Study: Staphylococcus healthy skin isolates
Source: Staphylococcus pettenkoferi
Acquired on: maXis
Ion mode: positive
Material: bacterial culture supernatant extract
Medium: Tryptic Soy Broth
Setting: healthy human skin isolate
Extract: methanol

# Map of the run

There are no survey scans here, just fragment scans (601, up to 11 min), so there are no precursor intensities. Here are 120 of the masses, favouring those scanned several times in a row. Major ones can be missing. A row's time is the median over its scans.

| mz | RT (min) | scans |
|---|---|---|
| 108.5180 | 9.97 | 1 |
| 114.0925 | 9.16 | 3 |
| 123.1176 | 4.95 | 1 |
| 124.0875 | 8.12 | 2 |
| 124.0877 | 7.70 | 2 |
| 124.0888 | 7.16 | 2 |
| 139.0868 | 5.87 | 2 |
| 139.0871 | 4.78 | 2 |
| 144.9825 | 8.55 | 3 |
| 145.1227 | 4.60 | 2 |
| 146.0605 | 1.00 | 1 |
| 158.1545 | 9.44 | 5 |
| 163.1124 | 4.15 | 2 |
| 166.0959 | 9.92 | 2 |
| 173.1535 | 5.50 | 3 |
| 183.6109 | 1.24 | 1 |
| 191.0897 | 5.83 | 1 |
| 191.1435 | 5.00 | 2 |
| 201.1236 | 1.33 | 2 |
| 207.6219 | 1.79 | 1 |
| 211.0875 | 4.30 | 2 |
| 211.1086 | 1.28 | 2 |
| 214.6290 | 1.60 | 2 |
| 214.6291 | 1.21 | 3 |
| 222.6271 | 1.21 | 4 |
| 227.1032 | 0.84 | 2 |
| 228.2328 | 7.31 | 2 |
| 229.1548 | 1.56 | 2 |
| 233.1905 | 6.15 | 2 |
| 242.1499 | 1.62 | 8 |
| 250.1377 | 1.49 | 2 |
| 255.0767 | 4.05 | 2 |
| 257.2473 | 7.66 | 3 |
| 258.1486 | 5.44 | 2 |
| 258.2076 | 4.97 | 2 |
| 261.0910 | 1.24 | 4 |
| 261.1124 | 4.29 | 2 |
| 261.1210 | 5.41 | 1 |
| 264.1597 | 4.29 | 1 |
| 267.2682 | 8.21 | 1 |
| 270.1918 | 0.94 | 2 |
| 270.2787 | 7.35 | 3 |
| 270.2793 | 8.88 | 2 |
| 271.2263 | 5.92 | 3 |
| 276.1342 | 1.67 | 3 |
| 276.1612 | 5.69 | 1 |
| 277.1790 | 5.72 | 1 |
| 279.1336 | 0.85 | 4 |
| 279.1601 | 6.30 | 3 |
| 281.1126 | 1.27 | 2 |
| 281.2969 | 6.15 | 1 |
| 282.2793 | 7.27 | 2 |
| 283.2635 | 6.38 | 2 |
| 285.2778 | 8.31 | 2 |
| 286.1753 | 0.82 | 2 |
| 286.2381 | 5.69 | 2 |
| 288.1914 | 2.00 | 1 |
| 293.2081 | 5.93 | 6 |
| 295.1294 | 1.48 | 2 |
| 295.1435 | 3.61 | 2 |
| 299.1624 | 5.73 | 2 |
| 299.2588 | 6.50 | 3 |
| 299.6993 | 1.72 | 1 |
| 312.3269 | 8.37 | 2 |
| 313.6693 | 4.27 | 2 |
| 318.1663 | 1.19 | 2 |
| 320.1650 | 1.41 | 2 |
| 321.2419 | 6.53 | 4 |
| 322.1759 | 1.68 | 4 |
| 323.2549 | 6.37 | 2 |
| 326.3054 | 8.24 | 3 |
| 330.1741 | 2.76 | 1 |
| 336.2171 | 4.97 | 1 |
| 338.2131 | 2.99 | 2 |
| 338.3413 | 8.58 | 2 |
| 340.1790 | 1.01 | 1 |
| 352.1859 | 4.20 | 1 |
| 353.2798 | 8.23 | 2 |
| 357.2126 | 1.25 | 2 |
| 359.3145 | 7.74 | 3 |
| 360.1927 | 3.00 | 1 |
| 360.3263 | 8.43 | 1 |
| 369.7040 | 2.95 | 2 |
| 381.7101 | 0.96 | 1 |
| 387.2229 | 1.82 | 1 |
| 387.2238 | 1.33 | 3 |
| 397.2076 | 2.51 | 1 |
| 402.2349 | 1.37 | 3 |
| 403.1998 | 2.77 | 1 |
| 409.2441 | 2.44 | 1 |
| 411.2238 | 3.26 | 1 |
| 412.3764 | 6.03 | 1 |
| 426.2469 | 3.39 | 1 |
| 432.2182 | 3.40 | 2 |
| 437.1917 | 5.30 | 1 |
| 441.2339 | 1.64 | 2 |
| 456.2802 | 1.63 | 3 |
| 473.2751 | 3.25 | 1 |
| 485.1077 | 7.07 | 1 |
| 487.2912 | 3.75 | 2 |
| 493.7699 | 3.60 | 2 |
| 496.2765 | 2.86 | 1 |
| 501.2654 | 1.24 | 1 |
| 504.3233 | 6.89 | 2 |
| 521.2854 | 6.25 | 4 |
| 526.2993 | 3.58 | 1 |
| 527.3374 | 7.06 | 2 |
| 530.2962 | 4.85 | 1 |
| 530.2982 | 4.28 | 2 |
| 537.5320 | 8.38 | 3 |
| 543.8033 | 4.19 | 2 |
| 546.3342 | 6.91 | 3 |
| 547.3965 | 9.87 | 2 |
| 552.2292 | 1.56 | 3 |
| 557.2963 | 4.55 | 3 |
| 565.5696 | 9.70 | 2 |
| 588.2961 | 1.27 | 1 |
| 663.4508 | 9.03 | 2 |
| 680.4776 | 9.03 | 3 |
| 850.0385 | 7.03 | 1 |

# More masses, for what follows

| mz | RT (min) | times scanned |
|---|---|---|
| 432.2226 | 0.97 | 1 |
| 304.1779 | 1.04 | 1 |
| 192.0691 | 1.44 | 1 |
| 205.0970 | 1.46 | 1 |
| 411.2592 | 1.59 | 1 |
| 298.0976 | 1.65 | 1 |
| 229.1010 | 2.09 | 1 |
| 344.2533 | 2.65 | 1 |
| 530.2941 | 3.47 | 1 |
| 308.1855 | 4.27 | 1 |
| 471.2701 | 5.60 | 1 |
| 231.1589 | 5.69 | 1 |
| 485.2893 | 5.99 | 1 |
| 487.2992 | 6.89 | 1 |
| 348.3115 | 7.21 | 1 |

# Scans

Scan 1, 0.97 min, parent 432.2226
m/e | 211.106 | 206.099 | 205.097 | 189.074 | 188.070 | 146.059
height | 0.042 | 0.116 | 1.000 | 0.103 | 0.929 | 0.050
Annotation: Tentatively CC(C)CC(NC(=O)C(N)CC(N)=O)C(=O)NC(Cc1c[nH]c2ccccc12)C(=O)O or a related isomer (C21H29N5O5, [M+H]+).
Possible structures for C21H29N5O5 [M+H]+ (probability): CC(C)CC(NC(=O)C(N)CC(N)=O)C(=O)NC(Cc1c[nH]c2ccccc12)C(=O)O, p=0.23; CCC(C)C(NC(=O)C(N)CC(N)=O)C(=O)NC(Cc1c[nH]c2ccccc12)C(=O)O, p=0.07; not listed, p=0.70
Peaks: m/z 211.106 C10H15N2O3+; m/z 205.097 C11H13N2O2+; m/z 188.070 C11H10NO2+; m/z 146.059 C9H8NO+

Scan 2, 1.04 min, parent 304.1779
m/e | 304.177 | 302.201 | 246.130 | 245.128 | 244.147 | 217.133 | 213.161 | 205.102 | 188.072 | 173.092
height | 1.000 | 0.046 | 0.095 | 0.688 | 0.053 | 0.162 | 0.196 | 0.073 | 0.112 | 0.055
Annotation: Tentatively N=C(N)NCCCC1NC(=O)C(Cc2ccccc2)NC1=O or a related isomer (C15H21N5O2, [M+H]+).
Peaks: m/z 304.177 precursor; m/z 245.128 C14H17N2O2+ (loss of CH5N3); m/z 217.133 C13H17N2O+ (loss of C2H5N3O); m/z 188.072 C11H10NO2+ (loss of C4H12N4)

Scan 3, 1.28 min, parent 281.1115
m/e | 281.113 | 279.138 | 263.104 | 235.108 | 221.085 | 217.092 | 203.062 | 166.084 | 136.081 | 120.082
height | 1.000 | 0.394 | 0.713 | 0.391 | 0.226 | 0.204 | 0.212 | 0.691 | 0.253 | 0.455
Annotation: Tentatively Asp-Phe, NC(CC(=O)O)C(=O)NC(Cc1ccccc1)C(=O)O or a related isomer (C13H16N2O5, [M+H]+).

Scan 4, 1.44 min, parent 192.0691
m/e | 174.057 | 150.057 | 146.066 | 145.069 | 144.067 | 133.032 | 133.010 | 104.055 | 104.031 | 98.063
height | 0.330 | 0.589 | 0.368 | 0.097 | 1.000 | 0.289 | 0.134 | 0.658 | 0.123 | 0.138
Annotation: [M+H]+, C7H13NO3S, CSCCC(N=C(C)O)C(=O)O, N-acetyl-dl-methionine [level 2] Ambiguous: CCCC(=O)NC(CS)C(=O)O fits too.
Peaks: m/z 174.057 C7H12NO2S+ (loss of H2O); m/z 150.057 C5H12NO2S+ (loss of C2H2O); m/z 144.067 C6H10NO3+ (loss of CH4S); m/z 133.032 C5H9O2S+ (loss of C2H5NO)

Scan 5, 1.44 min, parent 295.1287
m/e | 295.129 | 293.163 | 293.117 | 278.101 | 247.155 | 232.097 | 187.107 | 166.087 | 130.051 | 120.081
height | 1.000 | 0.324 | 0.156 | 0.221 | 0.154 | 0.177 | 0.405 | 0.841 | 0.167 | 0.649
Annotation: Tentatively Glutamylphenylalanine, NC(CCC(=O)NC(Cc1ccccc1)C(=O)O)C(=O)O (C14H18N2O5, [M+H]+).
Possible structures for C14H18N2O5 [M+H]+ (probability): Glutamylphenylalanine, NC(CCC(=O)NC(Cc1ccccc1)C(=O)O)C(=O)O, p=0.56; CC(=O)NC(CO)C(=O)NC(Cc1ccccc1)C(=O)O, p=0.04; 4-amino-4-[(1-carboxy-2-phenylethyl)carbamoyl]butanoic acid, NC(CCC(=O)O)C(=O)NC(Cc1ccccc1)C(=O)O, p=0.03; not listed, p=0.37
Peaks: m/z 295.129 precursor; m/z 278.101 C14H16NO5+ (loss of NH3); m/z 232.097 C13H14NO3+ (loss of CH5NO2); m/z 187.107 C8H15N2O3+ (loss of C6H4O2); m/z 166.087 C9H12NO2+ (loss of C5H7NO3); m/z 130.051 C5H8NO3+ (loss of C9H11NO2); m/z 120.081 C8H10N+ (loss of C6H9NO5)

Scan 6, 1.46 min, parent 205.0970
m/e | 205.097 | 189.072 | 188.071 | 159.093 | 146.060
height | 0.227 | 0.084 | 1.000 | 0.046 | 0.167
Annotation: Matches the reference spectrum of Tryptophan. Formula C11H12N2O2, ion [M+H]+, structure NC(Cc1c[nH]c2ccccc12)C(=O)O. Alternative with the same formula: O=C(O)CNCc1c[nH]c2ccccc12.
Peaks: m/z 205.097 precursor; m/z 188.071 C11H10NO2+ (loss of NH3); m/z 159.093 C10H11N2+ (loss of CH2O2); m/z 146.060 C9H8NO+ (loss of C2H5NO)

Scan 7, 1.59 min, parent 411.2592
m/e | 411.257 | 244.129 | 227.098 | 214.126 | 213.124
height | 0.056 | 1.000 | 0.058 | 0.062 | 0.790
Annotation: Likely CC(C)C(N)C(=O)NC(C(=O)N1CCCC1C(=O)N1CCCC1C(=O)O)C(C)C or a close isomer (C20H34N4O5, [M+H]+).
Peaks: m/z 411.257 precursor; m/z 244.129 C10H18N3O4+ (loss of C10H17NO); m/z 213.124 C10H17N2O3+ (loss of C10H18N2O2)

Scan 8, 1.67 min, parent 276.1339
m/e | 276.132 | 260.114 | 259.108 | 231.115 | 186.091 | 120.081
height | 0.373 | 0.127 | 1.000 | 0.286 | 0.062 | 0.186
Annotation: Tentatively Cyclo(S-Phe-S-Gln), NC(=O)CCC1NC(=O)C(Cc2ccccc2)NC1=O or a related isomer (C14H17N3O3, [M+H]+). Likely class: Carboxylic acids and derivatives.
Peaks: m/z 276.132 precursor; m/z 259.108 C14H15N2O3+ (loss of NH3); m/z 231.115 C13H15N2O2+ (loss of CH3NO); m/z 186.091 C12H12NO+ (loss of C2H6N2O2); m/z 120.081 C8H10N+ (loss of C6H8N2O3)

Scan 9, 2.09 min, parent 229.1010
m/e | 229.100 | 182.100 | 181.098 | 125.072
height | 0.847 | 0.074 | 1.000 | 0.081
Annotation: Tentatively cyclo(methionylpropyl), CSCCC1NC(=O)C2CCCN2C1=O or a related isomer (C10H16N2O2S, [M+H]+).
Peaks: m/z 229.100 precursor; m/z 181.098 C9H13N2O2+ (loss of CH4S); m/z 125.072 C6H9N2O+ (loss of C4H8OS)

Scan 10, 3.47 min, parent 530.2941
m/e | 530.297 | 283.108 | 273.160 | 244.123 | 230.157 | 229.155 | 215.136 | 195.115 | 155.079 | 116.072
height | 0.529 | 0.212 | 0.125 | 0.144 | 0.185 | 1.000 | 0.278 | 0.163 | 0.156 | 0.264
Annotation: Tentatively CCC(C)C(NC(=O)C1CCCN1C(=O)C(Cc1ccccc1)NC(=O)C1CCCN1C(=O)CN)C(=O)O or a related isomer (C27H39N5O6, [M+H]+). Likely class: Polypeptides. This scan alone may not settle the call.
Possible structures for C27H39N5O6 [M+H]+ (probability): CCC(C)C(NC(=O)C1CCCN1C(=O)C(Cc1ccccc1)NC(=O)C1CCCN1C(=O)CN)C(=O)O, p=0.36; CC(C)CC(NC(=O)C1CCCN1C(=O)C(Cc1ccccc1)NC(=O)C1CCCN1C(=O)CN)C(=O)O, p=0.11; not listed, p=0.53
Peaks: m/z 530.297 precursor; m/z 283.108 C16H15N2O3+; m/z 244.123 C5H18N5O6+; m/z 229.155 C11H21N2O3+; m/z 195.115 C15H15+; m/z 116.072 C5H10NO2+

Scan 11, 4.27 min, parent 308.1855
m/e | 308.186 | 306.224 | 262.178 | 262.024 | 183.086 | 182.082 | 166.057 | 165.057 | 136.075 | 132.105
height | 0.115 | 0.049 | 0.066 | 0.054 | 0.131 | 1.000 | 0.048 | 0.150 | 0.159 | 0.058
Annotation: Tentatively Tyr-C8:0, CCCCCCCC(=O)NC(Cc1ccc(O)cc1)C(=O)O (C17H25NO4, [M+H]+). Likely class: Carboxylic acids and derivatives.
Possible structures for C17H25NO4 [M+H]+ (probability): Tyr-C8:0, CCCCCCCC(=O)NC(Cc1ccc(O)cc1)C(=O)O, p=0.57; not listed, p=0.43
Peaks: m/z 308.186 precursor; m/z 262.178 C16H24NO2+ (loss of CH2O2); m/z 182.082 C9H12NO3+ (loss of C8H14O); m/z 136.075 C8H10NO+ (loss of C9H16O3)

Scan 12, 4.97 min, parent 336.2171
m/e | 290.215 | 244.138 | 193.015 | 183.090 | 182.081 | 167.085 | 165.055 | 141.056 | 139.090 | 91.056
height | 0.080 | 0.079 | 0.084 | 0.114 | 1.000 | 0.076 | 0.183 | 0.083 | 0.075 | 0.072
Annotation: Likely C10:0 N-Acyl Tyrosine, CCCCCCCCCC(=O)NC(Cc1ccc(O)cc1)C(=O)O or a close isomer (C19H29NO4, [M+H]+).
Possible structures for C19H29NO4 [M+H]+ (probability): C10:0 N-Acyl Tyrosine, CCCCCCCCCC(=O)NC(Cc1ccc(O)cc1)C(=O)O, p=0.44; not listed, p=0.56
Peaks: m/z 182.081 C9H12NO3+ (loss of C10H18O); m/z 167.085 C13H11+; m/z 165.055 C9H9O3+ (loss of C10H21NO); m/z 141.056 C7H9O3+ (loss of C12H21NO)

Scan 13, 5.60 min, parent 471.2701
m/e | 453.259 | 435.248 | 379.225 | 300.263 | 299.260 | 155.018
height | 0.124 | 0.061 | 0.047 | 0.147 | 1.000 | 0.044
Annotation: Likely the lipid LPG 15:0 (C21H43O9P, [M+H]+).
Peaks: m/z 453.259 C21H42O8P+ (loss of H2O); m/z 435.248 C21H40O7P+ (loss of 2 H2O); m/z 379.225 C18H36O6P+ (loss of C3H8O3); m/z 299.260 C18H35O3+ (loss of C3H9O6P)

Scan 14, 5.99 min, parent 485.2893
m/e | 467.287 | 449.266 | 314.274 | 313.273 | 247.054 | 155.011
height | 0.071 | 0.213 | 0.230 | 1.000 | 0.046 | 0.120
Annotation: Likely the lipid LPG 16:0 (C22H45O9P, [M+H]+).
Peaks: m/z 449.266 C22H42O7P+ (loss of 2 H2O); m/z 313.273 C19H37O3+ (loss of C3H9O6P)

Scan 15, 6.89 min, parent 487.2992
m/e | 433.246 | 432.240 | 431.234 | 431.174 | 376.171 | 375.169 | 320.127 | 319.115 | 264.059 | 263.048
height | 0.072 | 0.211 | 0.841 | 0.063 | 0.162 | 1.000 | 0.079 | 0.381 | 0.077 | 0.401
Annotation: Tentatively CC(C)(C)c1cc2c(c(C(C)(C)C)c1)OP(=O)(O)Oc1c(cc(C(C)(C)C)cc1C(C)(C)C)C2 (C29H43O4P, [M+H]+). Likely class: Organic phosphoric acids and derivatives.
Possible structures for C29H43O4P [M+H]+ (probability): CC(C)(C)c1cc2c(c(C(C)(C)C)c1)OP(=O)(O)Oc1c(cc(C(C)(C)C)cc1C(C)(C)C)C2, p=0.50; CC(C)(C)c1ccc2c(C(C)(C)C)c1Cc1c(C(C)(C)C)ccc(c1C(C)(C)C)OP(=O)(O)O2, p=0.04; COP1(=O)Oc2c(cc(C(C)(C)C)cc2C(C)(C)C)-c2cc(C(C)(C)C)cc(C(C)(C)C)c2O1, p=0.04; CC(C)(C)c1cc2c(c(C(C)(C)C)c1)Cc1c(cc(C(C)(C)C)cc1C(C)(C)C)OP(=O)(O)O2, p=0.04; not listed, p=0.38
Peaks: m/z 431.234 C25H36O4P+ (loss of C4H8); m/z 375.169 C21H28O4P+ (loss of C8H16)

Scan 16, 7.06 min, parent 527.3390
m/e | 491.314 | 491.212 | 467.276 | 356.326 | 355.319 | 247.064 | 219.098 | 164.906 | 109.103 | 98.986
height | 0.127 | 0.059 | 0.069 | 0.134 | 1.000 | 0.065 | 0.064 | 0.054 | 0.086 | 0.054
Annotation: Tentatively the lipid LPG 19:0 (C25H51O9P, [M+H]+). This scan alone may not settle the call.
Peaks: m/z 491.314 C25H48O7P+ (loss of 2 H2O); m/z 467.276 C22H44O8P+ (loss of C3H8O); m/z 355.319 C22H43O3+ (loss of C3H9O6P)

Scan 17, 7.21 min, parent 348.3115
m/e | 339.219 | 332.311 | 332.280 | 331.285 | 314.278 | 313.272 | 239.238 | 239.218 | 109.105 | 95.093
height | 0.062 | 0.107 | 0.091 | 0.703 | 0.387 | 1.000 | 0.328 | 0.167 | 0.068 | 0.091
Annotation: Likely the lipid MG 16:0 (C19H38O4, [M+NH4]+).
Peaks: m/z 332.280 C18H38NO4+ (loss of CH4); m/z 331.285 C19H39O4+ (loss of NH3); m/z 313.272 C19H37O3+ (loss of H2O + NH3); m/z 239.238 C16H31O+

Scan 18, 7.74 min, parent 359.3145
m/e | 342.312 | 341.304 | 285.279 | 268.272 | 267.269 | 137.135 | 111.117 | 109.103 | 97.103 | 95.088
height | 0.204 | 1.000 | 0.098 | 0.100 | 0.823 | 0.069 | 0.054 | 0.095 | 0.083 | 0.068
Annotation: Likely the lipid MG 18:0 (C21H42O4, [M+H]+).
Peaks: m/z 341.304 C21H41O3+ (loss of H2O); m/z 285.279 C18H37O2+ (loss of C3H6O2); m/z 267.269 C18H35O+ (loss of C3H8O3); m/z 111.117 C8H15+; m/z 97.103 C7H13+

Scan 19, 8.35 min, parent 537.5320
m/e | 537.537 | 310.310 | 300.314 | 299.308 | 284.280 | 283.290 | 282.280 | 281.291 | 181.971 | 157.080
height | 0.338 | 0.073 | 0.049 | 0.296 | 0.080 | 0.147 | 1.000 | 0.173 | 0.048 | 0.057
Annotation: Likely N-[2-(hexadecanoylamino)ethyl]hexadecanamide, CCCCCCCCCCCCCCCC(=O)NCCNC(=O)CCCCCCCCCCCCCCC or a close isomer (C34H68N2O2, [M+H]+).
Peaks: m/z 537.537 precursor; m/z 310.310 C20H40NO+; m/z 299.308 C18H39N2O+; m/z 282.280 C18H36NO+

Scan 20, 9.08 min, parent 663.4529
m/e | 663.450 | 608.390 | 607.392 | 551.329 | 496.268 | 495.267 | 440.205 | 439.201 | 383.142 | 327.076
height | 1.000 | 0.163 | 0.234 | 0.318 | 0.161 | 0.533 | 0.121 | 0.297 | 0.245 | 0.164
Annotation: Tris(2,4-di-tert-butylphenyl)phosphate, C42H63O4P, [M+H]+, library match (level 2). SMILES CC(C)(C)c1ccc(OP(=O)(Oc2ccc(C(C)(C)C)cc2C(C)(C)C)Oc2ccc(C(C)(C)C)cc2C(C)(C)C)c(C(C)(C)C)c1.
Peaks: m/z 663.450 precursor; m/z 607.392 C38H56O4P+ (loss of C4H8); m/z 551.329 C34H48O4P+ (loss of C8H16); m/z 495.267 C30H40O4P+ (loss of C12H24); m/z 439.201 C26H32O4P+; m/z 383.142 C22H24O4P+; m/z 327.076 C18H16O4P+

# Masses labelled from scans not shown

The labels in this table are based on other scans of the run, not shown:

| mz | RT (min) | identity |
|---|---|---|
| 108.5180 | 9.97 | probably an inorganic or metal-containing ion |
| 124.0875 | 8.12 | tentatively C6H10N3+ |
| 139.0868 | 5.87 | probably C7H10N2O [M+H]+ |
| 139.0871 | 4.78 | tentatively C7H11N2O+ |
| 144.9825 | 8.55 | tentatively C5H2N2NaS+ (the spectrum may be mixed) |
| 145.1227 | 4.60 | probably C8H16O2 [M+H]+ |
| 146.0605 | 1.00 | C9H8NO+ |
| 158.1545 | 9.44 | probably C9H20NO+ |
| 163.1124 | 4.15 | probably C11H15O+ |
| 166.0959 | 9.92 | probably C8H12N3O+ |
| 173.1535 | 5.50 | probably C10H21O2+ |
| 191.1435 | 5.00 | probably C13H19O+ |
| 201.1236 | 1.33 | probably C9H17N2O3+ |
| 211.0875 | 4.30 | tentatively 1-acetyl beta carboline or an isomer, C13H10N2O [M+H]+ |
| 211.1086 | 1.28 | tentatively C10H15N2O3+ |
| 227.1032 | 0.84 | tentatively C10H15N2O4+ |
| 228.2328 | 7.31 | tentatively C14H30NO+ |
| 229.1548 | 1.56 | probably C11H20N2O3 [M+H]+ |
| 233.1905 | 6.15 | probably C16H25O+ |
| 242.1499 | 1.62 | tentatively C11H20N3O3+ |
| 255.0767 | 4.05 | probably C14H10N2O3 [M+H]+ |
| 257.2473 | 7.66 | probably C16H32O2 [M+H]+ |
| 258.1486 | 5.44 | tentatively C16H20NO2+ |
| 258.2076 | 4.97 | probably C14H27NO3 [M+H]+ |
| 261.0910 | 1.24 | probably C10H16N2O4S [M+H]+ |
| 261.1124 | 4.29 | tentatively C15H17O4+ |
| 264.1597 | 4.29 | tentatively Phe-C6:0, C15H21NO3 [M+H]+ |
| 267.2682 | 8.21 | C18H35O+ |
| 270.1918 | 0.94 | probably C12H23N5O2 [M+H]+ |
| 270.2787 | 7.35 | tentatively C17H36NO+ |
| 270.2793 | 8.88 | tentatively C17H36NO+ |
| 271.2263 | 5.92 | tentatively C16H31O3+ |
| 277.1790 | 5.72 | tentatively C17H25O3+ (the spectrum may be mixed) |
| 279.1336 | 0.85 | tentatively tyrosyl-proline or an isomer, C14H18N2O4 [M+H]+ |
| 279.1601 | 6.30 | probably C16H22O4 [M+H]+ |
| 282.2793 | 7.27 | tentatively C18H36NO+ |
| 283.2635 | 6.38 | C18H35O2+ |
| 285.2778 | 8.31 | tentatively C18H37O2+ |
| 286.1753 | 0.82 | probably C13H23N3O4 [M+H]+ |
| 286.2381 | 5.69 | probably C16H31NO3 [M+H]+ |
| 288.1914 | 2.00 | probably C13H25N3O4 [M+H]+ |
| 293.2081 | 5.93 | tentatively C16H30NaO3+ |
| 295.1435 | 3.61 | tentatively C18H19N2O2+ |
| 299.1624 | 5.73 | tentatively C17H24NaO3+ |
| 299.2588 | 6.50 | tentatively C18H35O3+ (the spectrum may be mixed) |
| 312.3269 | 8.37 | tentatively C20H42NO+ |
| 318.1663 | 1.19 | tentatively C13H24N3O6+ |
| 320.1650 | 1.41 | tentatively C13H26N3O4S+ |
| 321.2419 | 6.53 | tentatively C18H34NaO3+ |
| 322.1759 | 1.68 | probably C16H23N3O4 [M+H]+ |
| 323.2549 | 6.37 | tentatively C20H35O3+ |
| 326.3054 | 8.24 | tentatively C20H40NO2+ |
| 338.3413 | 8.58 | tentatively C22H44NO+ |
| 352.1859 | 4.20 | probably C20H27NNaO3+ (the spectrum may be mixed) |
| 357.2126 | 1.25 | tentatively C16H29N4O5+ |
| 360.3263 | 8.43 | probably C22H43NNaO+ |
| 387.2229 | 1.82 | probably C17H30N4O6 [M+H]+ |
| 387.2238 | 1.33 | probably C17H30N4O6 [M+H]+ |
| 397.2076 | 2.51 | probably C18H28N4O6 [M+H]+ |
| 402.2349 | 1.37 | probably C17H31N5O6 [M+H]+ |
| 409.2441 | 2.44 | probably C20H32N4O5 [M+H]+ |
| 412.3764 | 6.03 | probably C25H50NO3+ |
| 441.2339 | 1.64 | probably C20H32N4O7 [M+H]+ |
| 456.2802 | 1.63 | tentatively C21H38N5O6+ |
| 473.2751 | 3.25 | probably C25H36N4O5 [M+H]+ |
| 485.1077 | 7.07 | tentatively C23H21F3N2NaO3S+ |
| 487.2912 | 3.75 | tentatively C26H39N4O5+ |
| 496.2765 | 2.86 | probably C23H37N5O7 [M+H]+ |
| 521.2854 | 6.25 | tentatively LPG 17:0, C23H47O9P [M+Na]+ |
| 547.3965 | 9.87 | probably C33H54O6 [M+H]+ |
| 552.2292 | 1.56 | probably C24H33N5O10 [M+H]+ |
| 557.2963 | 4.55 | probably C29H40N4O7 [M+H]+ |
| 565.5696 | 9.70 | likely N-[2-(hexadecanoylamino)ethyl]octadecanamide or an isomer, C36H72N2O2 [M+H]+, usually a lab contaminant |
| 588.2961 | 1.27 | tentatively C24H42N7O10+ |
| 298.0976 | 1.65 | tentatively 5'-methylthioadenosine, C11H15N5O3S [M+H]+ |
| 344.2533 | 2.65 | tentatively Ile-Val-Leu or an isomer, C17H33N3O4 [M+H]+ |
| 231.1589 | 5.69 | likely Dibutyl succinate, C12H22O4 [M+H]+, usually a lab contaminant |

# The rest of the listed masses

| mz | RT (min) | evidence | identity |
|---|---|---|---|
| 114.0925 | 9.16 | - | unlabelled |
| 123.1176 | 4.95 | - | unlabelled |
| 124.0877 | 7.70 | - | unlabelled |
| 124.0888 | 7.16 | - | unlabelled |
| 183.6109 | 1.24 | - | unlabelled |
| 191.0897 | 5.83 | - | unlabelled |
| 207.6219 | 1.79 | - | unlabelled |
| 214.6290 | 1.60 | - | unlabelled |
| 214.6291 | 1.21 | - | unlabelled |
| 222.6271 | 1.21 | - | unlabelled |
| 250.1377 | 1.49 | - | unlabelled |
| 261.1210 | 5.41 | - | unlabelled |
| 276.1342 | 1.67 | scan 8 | tentatively Cyclo(S-Phe-S-Gln) or an isomer, C14H17N3O3 [M+H]+ |
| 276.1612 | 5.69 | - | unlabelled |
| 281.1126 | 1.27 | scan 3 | tentatively Asp-Phe or an isomer, C13H16N2O5 [M+H]+ |
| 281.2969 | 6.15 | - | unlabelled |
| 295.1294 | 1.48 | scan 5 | tentatively Glutamylphenylalanine, C14H18N2O5 [M+H]+ |
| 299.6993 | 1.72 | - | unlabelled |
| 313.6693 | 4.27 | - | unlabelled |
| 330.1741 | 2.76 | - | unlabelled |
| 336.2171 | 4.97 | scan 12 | likely C10:0 N-Acyl Tyrosine or an isomer, C19H29NO4 [M+H]+ |
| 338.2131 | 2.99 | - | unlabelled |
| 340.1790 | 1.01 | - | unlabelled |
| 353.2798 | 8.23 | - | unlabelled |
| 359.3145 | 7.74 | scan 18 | likely MG 18:0, C21H42O4 [M+H]+ |
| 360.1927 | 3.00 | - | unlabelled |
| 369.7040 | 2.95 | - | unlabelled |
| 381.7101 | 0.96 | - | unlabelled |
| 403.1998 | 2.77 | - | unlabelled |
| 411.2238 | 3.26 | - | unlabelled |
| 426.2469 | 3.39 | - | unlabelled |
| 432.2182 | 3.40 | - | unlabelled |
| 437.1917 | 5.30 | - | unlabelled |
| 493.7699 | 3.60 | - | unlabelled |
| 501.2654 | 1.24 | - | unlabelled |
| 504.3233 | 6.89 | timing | probably [M+NH4]+ of the molecule that gives 487.2992 (C29H43O4P), usually a lab contaminant |
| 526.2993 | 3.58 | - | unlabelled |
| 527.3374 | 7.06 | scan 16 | tentatively LPG 19:0, C25H51O9P [M+H]+ |
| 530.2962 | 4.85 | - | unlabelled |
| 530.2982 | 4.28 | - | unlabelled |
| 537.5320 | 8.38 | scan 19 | likely N-[2-(hexadecanoylamino)ethyl]hexadecanamide or an isomer, C34H68N2O2 [M+H]+, usually a lab contaminant |
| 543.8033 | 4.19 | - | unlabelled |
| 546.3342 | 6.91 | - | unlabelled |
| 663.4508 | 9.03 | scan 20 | putatively Tris(2,4-di-tert-butylphenyl)phosphate, C42H63O4P [M+H]+, usually a lab contaminant |
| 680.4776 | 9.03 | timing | probably [M+NH4]+ of the molecule that gives 663.4508 (putatively Tris(2,4-di-tert-butylphenyl)phosphate), usually a lab contaminant |
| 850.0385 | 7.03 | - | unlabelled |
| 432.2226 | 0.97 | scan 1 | tentatively CC(C)CC(NC(=O)C(N)CC(N)=O)C(=O)NC(Cc1c[nH]c2ccccc12)C(=O)O or an isomer, C21H29N5O5 [M+H]+ |
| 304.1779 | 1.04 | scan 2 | tentatively N=C(N)NCCCC1NC(=O)C(Cc2ccccc2)NC1=O or an isomer, C15H21N5O2 [M+H]+ |
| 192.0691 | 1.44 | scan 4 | putatively N-acetyl-dl-methionine or an isomer, C7H13NO3S [M+H]+ |
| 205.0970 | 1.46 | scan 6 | putatively Tryptophan or an isomer, C11H12N2O2 [M+H]+ |
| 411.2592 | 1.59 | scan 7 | likely CC(C)C(N)C(=O)NC(C(=O)N1CCCC1C(=O)N1CCCC1C(=O)O)C(C)C or an isomer, C20H34N4O5 [M+H]+ |
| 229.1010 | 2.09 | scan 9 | tentatively cyclo(methionylpropyl) or an isomer, C10H16N2O2S [M+H]+ |
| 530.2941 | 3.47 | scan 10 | tentatively CCC(C)C(NC(=O)C1CCCN1C(=O)C(Cc1ccccc1)NC(=O)C1CCCN1C(=O)CN)C(=O)O or an isomer, C27H39N5O6 [M+H]+ |
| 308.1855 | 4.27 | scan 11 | tentatively Tyr-C8:0, C17H25NO4 [M+H]+ |
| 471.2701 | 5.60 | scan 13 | likely LPG 15:0, C21H43O9P [M+H]+ |
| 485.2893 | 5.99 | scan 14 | likely LPG 16:0, C22H45O9P [M+H]+ |
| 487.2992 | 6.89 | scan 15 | tentatively CC(C)(C)c1cc2c(c(C(C)(C)C)c1)OP(=O)(O)Oc1c(cc(C(C)(C)C)cc1C(C)(C)C)C2, C29H43O4P [M+H]+, usually a lab contaminant |
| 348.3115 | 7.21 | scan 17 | likely MG 16:0, C19H38O4 [M+NH4]+ |

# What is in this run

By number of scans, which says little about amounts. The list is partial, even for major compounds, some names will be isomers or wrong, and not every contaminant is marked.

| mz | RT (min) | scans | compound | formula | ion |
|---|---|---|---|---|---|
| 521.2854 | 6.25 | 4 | tentatively LPG 17:0 | C23H47O9P | [M+Na]+ |
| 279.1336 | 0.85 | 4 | tentatively tyrosyl-proline or an isomer | C14H18N2O4 | [M+H]+ |
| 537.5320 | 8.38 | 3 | likely N-[2-(hexadecanoylamino)ethyl]hexadecanamide or an isomer, usually a lab contaminant | C34H68N2O2 | [M+H]+ |
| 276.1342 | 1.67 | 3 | tentatively Cyclo(S-Phe-S-Gln) or an isomer | C14H17N3O3 | [M+H]+ |
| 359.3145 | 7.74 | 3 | likely MG 18:0 | C21H42O4 | [M+H]+ |
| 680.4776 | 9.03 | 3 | putatively Tris(2,4-di-tert-butylphenyl)phosphate, usually a lab contaminant | C42H63O4P | probably [M+NH4]+ |
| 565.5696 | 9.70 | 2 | likely N-[2-(hexadecanoylamino)ethyl]octadecanamide or an isomer, usually a lab contaminant | C36H72N2O2 | [M+H]+ |
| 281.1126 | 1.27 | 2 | tentatively Asp-Phe or an isomer | C13H16N2O5 | [M+H]+ |
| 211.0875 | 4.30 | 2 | tentatively 1-acetyl beta carboline or an isomer | C13H10N2O | [M+H]+ |
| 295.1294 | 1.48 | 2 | tentatively Glutamylphenylalanine | C14H18N2O5 | [M+H]+ |
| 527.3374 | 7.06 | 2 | tentatively LPG 19:0 | C25H51O9P | [M+H]+ |
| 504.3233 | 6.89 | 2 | tentatively CC(C)(C)c1cc2c(c(C(C)(C)C)c1)OP(=O)(O)Oc1c(cc(C(C)(C)C)cc1C(C)(C)C)C2, usually a lab contaminant | C29H43O4P | probably [M+NH4]+ |
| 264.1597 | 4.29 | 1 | tentatively Phe-C6:0 | C15H21NO3 | [M+H]+ |
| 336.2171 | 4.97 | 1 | likely C10:0 N-Acyl Tyrosine or an isomer | C19H29NO4 | [M+H]+ |
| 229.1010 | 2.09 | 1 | tentatively cyclo(methionylpropyl) or an isomer | C10H16N2O2S | [M+H]+ |
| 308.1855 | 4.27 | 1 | tentatively Tyr-C8:0 | C17H25NO4 | [M+H]+ |
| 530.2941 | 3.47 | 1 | tentatively CCC(C)C(NC(=O)C1CCCN1C(=O)C(Cc1ccccc1)NC(=O)C1CCCN1C(=O)CN)C(=O)O or an isomer | C27H39N5O6 | [M+H]+ |
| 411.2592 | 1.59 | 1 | likely CC(C)C(N)C(=O)NC(C(=O)N1CCCC1C(=O)N1CCCC1C(=O)O)C(C)C or an isomer | C20H34N4O5 | [M+H]+ |
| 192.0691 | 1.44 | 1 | putatively N-acetyl-dl-methionine or an isomer | C7H13NO3S | [M+H]+ |
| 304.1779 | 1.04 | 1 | tentatively N=C(N)NCCCC1NC(=O)C(Cc2ccccc2)NC1=O or an isomer | C15H21N5O2 | [M+H]+ |
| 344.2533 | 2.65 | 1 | tentatively Ile-Val-Leu or an isomer | C17H33N3O4 | [M+H]+ |
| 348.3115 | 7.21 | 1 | likely MG 16:0 | C19H38O4 | [M+NH4]+ |
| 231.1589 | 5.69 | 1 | likely Dibutyl succinate, usually a lab contaminant | C12H22O4 | [M+H]+ |
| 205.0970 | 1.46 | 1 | putatively Tryptophan or an isomer | C11H12N2O2 | [M+H]+ |
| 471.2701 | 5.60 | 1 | likely LPG 15:0 | C21H43O9P | [M+H]+ |
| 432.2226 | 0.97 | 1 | tentatively CC(C)CC(NC(=O)C(N)CC(N)=O)C(=O)NC(Cc1c[nH]c2ccccc12)C(=O)O or an isomer | C21H29N5O5 | [M+H]+ |
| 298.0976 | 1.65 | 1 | tentatively 5'-methylthioadenosine | C11H15N5O3S | [M+H]+ |
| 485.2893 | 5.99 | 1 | likely LPG 16:0 | C22H45O9P | [M+H]+ |